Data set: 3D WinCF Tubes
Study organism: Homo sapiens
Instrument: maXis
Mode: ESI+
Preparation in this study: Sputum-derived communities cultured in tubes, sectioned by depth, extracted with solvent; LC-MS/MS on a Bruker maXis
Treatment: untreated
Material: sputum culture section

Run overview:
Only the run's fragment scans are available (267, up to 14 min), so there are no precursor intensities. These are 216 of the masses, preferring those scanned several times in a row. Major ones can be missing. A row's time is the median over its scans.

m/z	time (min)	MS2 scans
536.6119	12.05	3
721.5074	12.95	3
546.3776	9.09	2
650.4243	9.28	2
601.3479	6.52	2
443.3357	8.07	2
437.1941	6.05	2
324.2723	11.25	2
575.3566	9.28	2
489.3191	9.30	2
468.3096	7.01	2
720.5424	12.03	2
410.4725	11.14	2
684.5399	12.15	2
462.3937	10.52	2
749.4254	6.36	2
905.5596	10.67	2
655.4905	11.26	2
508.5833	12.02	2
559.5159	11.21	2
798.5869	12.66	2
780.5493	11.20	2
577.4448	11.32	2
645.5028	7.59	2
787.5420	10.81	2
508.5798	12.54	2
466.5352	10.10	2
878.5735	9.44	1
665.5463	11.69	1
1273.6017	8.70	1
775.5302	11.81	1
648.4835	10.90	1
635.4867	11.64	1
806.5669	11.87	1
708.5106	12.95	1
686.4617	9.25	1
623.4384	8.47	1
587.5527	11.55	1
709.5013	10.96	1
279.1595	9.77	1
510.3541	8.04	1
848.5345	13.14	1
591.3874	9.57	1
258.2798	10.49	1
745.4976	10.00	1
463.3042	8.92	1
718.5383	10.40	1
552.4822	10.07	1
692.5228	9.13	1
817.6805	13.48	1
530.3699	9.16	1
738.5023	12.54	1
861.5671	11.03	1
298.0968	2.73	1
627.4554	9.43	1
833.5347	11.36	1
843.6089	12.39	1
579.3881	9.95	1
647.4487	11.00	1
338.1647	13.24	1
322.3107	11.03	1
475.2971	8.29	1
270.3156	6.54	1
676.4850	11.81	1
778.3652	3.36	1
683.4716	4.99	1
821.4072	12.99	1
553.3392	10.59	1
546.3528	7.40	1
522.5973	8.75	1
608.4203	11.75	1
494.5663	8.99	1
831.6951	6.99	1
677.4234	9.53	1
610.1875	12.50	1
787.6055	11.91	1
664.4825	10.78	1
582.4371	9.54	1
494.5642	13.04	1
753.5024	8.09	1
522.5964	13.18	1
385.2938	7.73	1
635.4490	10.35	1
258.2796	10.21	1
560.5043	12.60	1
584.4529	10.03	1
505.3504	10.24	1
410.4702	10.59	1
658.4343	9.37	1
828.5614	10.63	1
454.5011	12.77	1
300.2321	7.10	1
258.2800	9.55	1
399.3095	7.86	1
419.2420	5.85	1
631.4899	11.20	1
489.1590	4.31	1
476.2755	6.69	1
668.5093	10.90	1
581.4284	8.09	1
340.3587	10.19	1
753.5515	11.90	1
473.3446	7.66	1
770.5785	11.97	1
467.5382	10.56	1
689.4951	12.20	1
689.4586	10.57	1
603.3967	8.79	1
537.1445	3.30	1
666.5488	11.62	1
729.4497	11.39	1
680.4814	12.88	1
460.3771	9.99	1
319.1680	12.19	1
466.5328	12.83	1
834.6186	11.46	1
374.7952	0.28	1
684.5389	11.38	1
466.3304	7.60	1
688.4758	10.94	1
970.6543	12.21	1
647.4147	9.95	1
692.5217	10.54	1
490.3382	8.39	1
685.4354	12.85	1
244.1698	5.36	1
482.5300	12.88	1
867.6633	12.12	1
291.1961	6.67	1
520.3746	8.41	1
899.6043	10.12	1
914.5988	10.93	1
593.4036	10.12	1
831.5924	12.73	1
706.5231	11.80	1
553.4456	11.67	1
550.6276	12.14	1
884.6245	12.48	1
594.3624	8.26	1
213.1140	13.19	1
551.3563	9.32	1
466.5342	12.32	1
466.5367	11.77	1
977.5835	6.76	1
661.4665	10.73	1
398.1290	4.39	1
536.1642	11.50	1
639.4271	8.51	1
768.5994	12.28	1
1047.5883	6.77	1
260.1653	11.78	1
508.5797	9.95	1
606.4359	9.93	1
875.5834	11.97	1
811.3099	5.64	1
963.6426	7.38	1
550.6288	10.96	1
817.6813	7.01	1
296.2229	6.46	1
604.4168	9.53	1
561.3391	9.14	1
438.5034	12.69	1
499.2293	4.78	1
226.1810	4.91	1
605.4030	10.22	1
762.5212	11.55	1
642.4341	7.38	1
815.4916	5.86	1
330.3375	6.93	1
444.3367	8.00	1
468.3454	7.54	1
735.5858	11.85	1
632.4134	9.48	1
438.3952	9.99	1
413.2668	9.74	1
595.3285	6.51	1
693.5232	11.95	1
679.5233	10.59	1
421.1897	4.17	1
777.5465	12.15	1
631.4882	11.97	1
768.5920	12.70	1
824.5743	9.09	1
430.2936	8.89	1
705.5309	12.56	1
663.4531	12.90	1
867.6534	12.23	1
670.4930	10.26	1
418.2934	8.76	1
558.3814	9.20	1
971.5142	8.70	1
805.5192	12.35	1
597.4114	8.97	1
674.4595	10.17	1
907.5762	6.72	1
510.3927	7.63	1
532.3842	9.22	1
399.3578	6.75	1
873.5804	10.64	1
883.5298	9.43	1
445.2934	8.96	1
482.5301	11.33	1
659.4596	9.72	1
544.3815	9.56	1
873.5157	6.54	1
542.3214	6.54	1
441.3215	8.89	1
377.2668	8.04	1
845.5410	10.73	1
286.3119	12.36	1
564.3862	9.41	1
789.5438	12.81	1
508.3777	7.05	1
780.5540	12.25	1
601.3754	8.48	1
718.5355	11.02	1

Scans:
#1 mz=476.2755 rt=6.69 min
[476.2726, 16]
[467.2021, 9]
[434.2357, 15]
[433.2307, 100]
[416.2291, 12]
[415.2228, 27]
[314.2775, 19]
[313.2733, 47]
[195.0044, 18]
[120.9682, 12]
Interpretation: Probably LPE 16:0, C21H44NO7P, as [M+Na]+. Confidence 0.82.
Peak formulas, by exact mass:
120.9682: C2H2O4P+
313.2733: C19H37O3+
415.2228: C19H37NaO6P+
433.2307: C19H39NaO7P+
476.2726: precursor

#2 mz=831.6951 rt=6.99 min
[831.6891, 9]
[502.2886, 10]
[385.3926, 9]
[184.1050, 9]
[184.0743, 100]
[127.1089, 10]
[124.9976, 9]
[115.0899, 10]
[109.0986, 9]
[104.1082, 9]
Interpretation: C47H96N2O7P+; most likely C47H92NO7P as [M+NH4]+. No structure assigned. Confidence 0.75. Likely class: Glycerophospholipids.
Peak formulas, by exact mass:
124.9976: C4HN2O3+
831.6891: precursor

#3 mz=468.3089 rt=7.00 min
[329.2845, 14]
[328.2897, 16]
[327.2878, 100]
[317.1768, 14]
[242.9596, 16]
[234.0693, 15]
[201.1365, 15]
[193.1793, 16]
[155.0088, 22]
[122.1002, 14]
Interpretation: [M+H]+ of LPE 17:0, C22H46NO7P (rule-based lipid annotation).
Peak formulas, by exact mass:
155.0088: C3H8O5P+
327.2878: C20H39O3+

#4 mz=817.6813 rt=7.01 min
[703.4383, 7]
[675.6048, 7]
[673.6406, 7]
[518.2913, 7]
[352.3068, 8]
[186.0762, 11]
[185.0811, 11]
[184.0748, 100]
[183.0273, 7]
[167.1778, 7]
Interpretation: Probably PC O-38:2, C46H90NO7P, as [M+NH4]+. Confidence 0.75.
Peak formulas, by exact mass:
167.1778: C12H23+
184.0748: C12H10NO+
186.0762: C8H12NO4+
675.6048: C40H84O5P+

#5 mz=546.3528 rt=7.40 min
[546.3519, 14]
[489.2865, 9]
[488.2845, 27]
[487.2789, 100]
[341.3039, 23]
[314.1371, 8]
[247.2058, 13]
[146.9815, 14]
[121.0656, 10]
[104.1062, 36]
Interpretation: Probably LPC 18:0 or its isomer PC O-18:0, C26H54NO7P, as [M+Na]+. Confidence 0.77.
Peak formulas, by exact mass:
104.1062: C5H14NO+
121.0656: C8H9O+
146.9815: C2H5NaO4P+
247.2058: C17H27O+
314.1371: C11H25NO7P+
341.3039: C21H41O3+
487.2789: C23H45NaO7P+
546.3519: precursor

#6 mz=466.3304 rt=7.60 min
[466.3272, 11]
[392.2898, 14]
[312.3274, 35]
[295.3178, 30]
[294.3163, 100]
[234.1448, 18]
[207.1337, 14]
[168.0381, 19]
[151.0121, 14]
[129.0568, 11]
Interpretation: Tentatively the lipid LPE O-18:1 (C23H48NO6P, [M+H]+). Confidence 0.58.
Peak formulas, by exact mass:
294.3163: C20H40N+
312.3274: C20H42NO+
392.2898: C20H43NO4P+
466.3272: precursor

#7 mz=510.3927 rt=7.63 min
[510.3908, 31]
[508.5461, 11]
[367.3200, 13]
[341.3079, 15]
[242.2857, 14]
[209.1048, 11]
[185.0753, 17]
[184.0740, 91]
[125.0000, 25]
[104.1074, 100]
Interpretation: Tentatively the lipid LPC O-18:0 (C26H56NO6P, [M+H]+).

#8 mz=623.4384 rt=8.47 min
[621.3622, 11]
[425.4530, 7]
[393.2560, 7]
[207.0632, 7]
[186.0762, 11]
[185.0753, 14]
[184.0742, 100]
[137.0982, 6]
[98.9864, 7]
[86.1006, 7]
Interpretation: C31H64N2O8P+; most likely C31H60NO8P as [M+NH4]+. No structure assigned. Confidence 0.75. Likely class: Glycerophospholipids.
Peak formulas, by exact mass:
186.0762: C8H12NO4+
207.0632: C11H11O4+

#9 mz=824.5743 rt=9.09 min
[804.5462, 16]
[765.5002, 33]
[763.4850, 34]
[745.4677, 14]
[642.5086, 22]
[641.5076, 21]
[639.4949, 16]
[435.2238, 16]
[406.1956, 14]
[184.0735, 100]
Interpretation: C46H83NO9P+; most likely C46H82NO9P as [M+H]+. No structure assigned. Confidence 0.76. Likely class: Glycerophospholipids. A better scan would help confirm this.
Peak formulas, by exact mass:
406.1956: C18H33NO7P+
765.5002: C43H74O9P+

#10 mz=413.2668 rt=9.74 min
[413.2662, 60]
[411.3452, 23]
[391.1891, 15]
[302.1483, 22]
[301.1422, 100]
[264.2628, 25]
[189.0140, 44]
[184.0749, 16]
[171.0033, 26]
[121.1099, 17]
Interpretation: Tentatively Diisooctyl phthalate, CC(C)CCCCCOC(=O)c1ccccc1C(=O)OCCCCCC(C)C or a related isomer (C24H38O4, [M+Na]+).

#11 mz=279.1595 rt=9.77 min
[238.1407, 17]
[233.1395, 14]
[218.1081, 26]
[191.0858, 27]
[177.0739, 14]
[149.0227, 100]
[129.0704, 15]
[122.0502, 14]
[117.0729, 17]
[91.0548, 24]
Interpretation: C16H23O4+; most likely C16H22O4 as [M+H]+. No structure assigned. Confidence 0.88.
Peak formulas, by exact mass:
91.0548: C7H7+
129.0704: C10H9+
149.0227: C8H5O3+
191.0858: C15H11+
Chance of each structure for C16H22O4 [M+H]+:
Dibutyl phthalate, CCCCOC(=O)c1ccccc1C(=O)OCCCC: 0.10
2-[(4S)-2-methylheptan-4-yl]oxycarbonylbenzoic acid, CCCC(CC(C)C)OC(=O)c1ccccc1C(=O)O: 0.04
Diisobutyl phthalate, CC(C)COC(=O)c1ccccc1C(=O)OCC(C)C: 0.03
Octyl hydrogen phthalate, CCCCCCCCOC(=O)c1ccccc1C(=O)O: 0.03
something else: 0.80

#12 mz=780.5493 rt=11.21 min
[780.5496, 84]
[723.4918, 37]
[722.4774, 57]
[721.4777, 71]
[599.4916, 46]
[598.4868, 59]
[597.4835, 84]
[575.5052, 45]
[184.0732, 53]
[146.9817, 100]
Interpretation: Probably PC 34:2, C42H80NO8P, as [M+Na]+. Confidence 0.90.
Peak formulas, by exact mass:
146.9817: C2H5NaO4P+
721.4777: C39H71NaO8P+
723.4918: C39H73NaO8P+
780.5496: precursor

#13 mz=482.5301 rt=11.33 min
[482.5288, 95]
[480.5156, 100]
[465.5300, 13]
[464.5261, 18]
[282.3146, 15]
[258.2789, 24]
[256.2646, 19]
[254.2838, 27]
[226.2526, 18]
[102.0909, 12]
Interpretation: C32H68NO+; most likely C32H67NO as [M+H]+. No structure assigned.

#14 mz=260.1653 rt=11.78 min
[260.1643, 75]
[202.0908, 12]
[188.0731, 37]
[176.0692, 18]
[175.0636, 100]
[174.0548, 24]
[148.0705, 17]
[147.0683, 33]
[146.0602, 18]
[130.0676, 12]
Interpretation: C16H22NO2+; most likely C16H21NO2 as [M+H]+. No structure assigned. Confidence 0.94.
Peak formulas, by exact mass:
146.0602: C9H8NO+
174.0548: C10H8NO2+
260.1643: precursor
Chance of each structure for C16H21NO2 [M+H]+:
2-heptyl-3-hydroxy-4(1H)-Quinolone, CCCCCCCc1nc2ccccc2c(O)c1O: 0.21
something else: 0.79

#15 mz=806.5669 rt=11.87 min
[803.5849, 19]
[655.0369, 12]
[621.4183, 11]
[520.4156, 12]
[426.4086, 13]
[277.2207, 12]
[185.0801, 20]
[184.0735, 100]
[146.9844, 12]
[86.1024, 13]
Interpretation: C46H81NO8P+; most likely C46H80NO8P as [M+H]+. No structure assigned. Confidence 0.78.
Peak formulas, by exact mass:
146.9844: C4H4O4P+
185.0801: C9H13O4+
426.4086: C30H52N+

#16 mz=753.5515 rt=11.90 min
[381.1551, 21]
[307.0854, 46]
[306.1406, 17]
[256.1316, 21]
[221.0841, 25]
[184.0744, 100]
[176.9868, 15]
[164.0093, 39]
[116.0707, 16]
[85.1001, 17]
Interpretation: Tentatively the lipid SM 37:5;O3 (C42H77N2O7P, [M+H]+). Confidence 0.58.
Peak formulas, by exact mass:
85.1001: C6H13+
116.0707: C5H10NO2+
164.0093: C4H7NO4P+

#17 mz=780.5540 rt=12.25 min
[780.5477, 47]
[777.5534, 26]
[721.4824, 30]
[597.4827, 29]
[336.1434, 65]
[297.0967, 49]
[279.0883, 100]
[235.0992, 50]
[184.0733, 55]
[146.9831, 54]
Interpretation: Tentatively the lipid PC 36:5 (C44H79NO8P, [M]+). Confidence 0.61.
Peak formulas, by exact mass:
146.9831: C4H4O4P+
184.0733: C5H15NO4P+
721.4824: C41H70O8P+

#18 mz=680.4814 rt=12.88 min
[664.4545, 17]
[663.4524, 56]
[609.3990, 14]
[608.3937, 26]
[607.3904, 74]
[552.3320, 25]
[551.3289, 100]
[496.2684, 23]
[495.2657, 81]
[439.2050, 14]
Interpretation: [M+NH4]+ of C42H63O4P, probably Tris(2,4-di-tert-butylphenyl)phosphate, CC(C)(C)c1ccc(OP(=O)(Oc2ccc(C(C)(C)C)cc2C(C)(C)C)Oc2ccc(C(C)(C)C)cc2C(C)(C)C)c(C(C)(C)C)c1. Confidence 0.81. Likely class: Organic phosphoric acids and derivatives.
Peak formulas, by exact mass:
439.2050: C26H32O4P+
495.2657: C30H40O4P+
551.3289: C34H48O4P+
607.3904: C38H56O4P+
663.4524: C42H64O4P+
Chance of each structure for C42H63O4P [M+NH4]+:
Tris(2,4-di-tert-butylphenyl)phosphate, CC(C)(C)c1ccc(OP(=O)(Oc2ccc(C(C)(C)C)cc2C(C)(C)C)Oc2ccc(C(C)(C)C)cc2C(C)(C)C)c(C(C)(C)C)c1: 0.81
something else: 0.19

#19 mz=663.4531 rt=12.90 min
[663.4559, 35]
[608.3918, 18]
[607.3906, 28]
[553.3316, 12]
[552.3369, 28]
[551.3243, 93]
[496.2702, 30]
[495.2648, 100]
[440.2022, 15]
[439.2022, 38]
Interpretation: Comes out with scan 18, and the two masses fit one molecule, C42H63O4P, as [M+NH4]+ there and [M+H]+ here. [M+H]+ of C42H63O4P, probably Tris(2,4-di-tert-butylphenyl)phosphate, CC(C)(C)c1ccc(OP(=O)(Oc2ccc(C(C)(C)C)cc2C(C)(C)C)Oc2ccc(C(C)(C)C)cc2C(C)(C)C)c(C(C)(C)C)c1. Confidence 0.79. Likely class: Organic phosphoric acids and derivatives.
Peak formulas, by exact mass:
439.2022: C26H32O4P+
495.2648: C30H40O4P+
551.3243: C34H48O4P+
607.3906: C38H56O4P+
663.4559: precursor
Chance of each structure for C42H63O4P [M+H]+:
Tris(2,4-di-tert-butylphenyl)phosphate, CC(C)(C)c1ccc(OP(=O)(Oc2ccc(C(C)(C)C)cc2C(C)(C)C)Oc2ccc(C(C)(C)C)cc2C(C)(C)C)c(C(C)(C)C)c1: 0.79
something else: 0.21

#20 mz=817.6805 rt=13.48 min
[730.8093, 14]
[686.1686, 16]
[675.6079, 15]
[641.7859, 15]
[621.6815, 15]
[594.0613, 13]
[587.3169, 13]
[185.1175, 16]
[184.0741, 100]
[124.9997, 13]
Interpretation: Tentatively the lipid PC O-38:2 (C46H90NO7P, [M+NH4]+).

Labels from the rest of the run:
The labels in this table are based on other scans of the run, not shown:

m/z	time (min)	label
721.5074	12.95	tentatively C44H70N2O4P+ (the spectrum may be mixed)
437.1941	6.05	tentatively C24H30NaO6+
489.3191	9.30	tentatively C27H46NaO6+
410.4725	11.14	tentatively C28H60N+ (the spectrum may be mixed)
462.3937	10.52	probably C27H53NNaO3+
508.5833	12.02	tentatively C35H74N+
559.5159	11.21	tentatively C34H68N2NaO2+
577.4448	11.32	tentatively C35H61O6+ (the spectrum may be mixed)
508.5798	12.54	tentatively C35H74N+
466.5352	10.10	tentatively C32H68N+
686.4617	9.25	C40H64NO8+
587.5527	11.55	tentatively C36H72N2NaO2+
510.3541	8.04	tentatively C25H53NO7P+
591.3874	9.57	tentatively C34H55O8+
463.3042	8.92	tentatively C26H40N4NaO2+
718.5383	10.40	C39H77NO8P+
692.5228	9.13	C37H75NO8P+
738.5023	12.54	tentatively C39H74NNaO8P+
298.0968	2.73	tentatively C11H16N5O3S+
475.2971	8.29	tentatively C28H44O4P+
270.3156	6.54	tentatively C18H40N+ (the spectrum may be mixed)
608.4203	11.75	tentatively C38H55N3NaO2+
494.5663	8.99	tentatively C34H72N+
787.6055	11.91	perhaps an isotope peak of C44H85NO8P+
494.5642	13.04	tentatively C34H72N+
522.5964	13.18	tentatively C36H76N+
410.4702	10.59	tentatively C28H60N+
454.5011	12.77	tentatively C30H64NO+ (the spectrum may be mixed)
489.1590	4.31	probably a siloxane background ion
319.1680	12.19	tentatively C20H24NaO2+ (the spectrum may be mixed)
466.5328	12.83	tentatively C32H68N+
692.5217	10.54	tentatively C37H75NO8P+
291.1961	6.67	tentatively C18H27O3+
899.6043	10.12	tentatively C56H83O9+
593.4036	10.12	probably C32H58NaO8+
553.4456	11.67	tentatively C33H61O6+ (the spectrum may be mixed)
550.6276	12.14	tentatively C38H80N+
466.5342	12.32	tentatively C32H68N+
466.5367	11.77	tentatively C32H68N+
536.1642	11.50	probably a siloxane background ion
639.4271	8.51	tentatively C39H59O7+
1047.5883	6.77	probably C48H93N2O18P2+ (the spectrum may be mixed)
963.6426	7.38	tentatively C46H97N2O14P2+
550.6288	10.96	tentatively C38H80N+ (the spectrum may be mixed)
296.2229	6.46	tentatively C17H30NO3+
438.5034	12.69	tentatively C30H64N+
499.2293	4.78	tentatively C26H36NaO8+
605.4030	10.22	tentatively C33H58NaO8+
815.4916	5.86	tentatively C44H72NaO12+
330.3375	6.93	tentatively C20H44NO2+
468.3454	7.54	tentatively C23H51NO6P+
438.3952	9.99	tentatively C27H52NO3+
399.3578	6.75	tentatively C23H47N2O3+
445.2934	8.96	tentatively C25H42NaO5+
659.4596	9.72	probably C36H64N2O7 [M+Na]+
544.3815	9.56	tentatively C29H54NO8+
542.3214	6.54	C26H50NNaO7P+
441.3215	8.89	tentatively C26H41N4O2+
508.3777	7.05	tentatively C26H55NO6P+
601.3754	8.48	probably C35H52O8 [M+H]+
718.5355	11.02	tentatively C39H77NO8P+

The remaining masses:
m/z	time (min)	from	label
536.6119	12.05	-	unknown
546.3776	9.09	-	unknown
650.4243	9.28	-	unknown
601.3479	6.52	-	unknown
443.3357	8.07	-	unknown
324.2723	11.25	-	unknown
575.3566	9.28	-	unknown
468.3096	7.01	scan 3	LPE 17:0, C22H46NO7P [M+H]+
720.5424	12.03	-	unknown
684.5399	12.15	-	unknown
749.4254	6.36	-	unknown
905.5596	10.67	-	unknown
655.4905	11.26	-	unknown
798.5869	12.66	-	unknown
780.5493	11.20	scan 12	likely PC 34:2, C42H80NO8P [M+Na]+
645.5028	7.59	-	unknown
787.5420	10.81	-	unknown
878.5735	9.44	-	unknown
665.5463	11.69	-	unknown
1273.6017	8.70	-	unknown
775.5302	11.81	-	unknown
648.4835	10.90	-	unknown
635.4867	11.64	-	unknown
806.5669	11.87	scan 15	probably C46H80NO8P [M+H]+
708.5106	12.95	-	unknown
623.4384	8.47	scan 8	probably C31H60NO8P [M+NH4]+
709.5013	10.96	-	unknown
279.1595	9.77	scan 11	probably C16H22O4 [M+H]+
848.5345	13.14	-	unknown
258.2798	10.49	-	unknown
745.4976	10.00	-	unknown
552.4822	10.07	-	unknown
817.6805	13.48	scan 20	tentatively PC O-38:2, C46H90NO7P [M+NH4]+
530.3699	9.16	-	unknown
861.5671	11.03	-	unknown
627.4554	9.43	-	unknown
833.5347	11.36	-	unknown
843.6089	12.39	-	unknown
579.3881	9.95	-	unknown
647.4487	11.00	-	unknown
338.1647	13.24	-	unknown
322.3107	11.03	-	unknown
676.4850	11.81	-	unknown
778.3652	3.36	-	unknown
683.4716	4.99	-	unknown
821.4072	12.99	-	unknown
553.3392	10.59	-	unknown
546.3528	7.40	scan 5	likely LPC 18:0 or its isomer PC O-18:0, C26H54NO7P [M+Na]+
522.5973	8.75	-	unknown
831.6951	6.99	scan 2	probably C47H92NO7P [M+NH4]+
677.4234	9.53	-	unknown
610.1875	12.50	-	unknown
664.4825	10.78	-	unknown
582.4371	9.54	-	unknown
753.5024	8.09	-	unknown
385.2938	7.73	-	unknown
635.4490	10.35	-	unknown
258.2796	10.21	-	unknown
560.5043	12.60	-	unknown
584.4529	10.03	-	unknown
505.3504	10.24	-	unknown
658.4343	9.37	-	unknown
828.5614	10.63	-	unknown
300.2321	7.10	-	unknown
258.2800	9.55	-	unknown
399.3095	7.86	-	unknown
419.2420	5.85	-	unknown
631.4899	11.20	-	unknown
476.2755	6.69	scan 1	likely LPE 16:0, C21H44NO7P [M+Na]+
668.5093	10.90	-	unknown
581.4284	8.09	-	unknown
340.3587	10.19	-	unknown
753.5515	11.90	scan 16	tentatively SM 37:5;O3, C42H77N2O7P [M+H]+
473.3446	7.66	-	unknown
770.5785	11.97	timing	probably [M+NH4]+ of the molecule that gives 753.5515 (tentatively SM 37:5;O3)
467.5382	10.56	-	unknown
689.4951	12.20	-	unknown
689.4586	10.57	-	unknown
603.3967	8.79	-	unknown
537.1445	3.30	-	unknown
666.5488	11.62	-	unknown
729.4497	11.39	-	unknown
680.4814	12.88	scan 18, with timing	probably [M+NH4]+ of the molecule that gives 663.4531 (likely Tris(2,4-di-tert-butylphenyl)phosphate), usually a lab contaminant
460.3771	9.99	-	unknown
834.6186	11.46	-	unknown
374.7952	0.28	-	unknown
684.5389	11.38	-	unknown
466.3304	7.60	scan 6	tentatively LPE O-18:1, C23H48NO6P [M+H]+
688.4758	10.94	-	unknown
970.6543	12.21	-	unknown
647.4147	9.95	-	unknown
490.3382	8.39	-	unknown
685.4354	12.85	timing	probably [M+Na]+ of the molecule that gives 663.4531 (likely Tris(2,4-di-tert-butylphenyl)phosphate), usually a lab contaminant
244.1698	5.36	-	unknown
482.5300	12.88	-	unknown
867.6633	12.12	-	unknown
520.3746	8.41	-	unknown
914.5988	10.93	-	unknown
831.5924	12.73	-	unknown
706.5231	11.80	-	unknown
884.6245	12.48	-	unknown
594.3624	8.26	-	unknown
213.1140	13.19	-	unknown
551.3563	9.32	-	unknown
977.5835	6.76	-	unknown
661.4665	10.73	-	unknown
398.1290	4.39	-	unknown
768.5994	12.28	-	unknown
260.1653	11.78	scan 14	probably C16H21NO2 [M+H]+
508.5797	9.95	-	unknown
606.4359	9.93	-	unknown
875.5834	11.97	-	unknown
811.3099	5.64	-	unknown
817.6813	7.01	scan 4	likely PC O-38:2, C46H90NO7P [M+NH4]+
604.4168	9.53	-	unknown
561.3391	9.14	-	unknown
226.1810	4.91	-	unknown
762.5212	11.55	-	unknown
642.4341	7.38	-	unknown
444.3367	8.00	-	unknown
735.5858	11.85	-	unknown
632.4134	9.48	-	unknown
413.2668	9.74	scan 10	tentatively Diisooctyl phthalate or an isomer, C24H38O4 [M+Na]+, usually a lab contaminant
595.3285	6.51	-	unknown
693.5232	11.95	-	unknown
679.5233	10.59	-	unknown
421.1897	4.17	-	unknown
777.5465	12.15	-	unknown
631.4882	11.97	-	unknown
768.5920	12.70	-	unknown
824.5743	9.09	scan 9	probably C46H82NO9P [M+H]+
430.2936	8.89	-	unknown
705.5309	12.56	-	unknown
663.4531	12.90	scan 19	likely Tris(2,4-di-tert-butylphenyl)phosphate, C42H63O4P [M+H]+, usually a lab contaminant
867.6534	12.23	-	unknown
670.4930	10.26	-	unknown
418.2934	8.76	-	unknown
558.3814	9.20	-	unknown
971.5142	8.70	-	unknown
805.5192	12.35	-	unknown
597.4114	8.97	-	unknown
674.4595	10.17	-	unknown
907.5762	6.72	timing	probably [2M+H]+ of the molecule that gives 476.2755 (likely LPE 16:0)
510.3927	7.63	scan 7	tentatively LPC O-18:0, C26H56NO6P [M+H]+
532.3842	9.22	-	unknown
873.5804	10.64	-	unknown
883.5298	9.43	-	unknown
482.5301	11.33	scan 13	probably C32H67NO [M+H]+
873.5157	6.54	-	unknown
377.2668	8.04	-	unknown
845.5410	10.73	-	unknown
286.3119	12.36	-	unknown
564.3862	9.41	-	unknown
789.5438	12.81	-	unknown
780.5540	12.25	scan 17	tentatively PC 36:5, C44H79NO8P [M]+

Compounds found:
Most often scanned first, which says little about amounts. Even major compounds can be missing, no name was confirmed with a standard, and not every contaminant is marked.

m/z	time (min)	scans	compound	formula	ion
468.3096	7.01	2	LPE 17:0	C22H46NO7P	[M+H]+
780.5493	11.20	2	likely PC 34:2	C42H80NO8P	[M+Na]+
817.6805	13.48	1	tentatively PC O-38:2	C46H90NO7P	[M+NH4]+
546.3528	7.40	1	likely LPC 18:0 or its isomer PC O-18:0	C26H54NO7P	[M+Na]+
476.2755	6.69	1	likely LPE 16:0	C21H44NO7P	[M+Na]+
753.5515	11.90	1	tentatively SM 37:5;O3	C42H77N2O7P	[M+H]+
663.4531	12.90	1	likely Tris(2,4-di-tert-butylphenyl)phosphate, usually a lab contaminant	C42H63O4P	[M+H]+
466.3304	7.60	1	tentatively LPE O-18:1	C23H48NO6P	[M+H]+
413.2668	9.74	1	tentatively Diisooctyl phthalate or an isomer, usually a lab contaminant	C24H38O4	[M+Na]+
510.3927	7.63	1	tentatively LPC O-18:0	C26H56NO6P	[M+H]+
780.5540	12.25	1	tentatively PC 36:5	C44H79NO8P	[M]+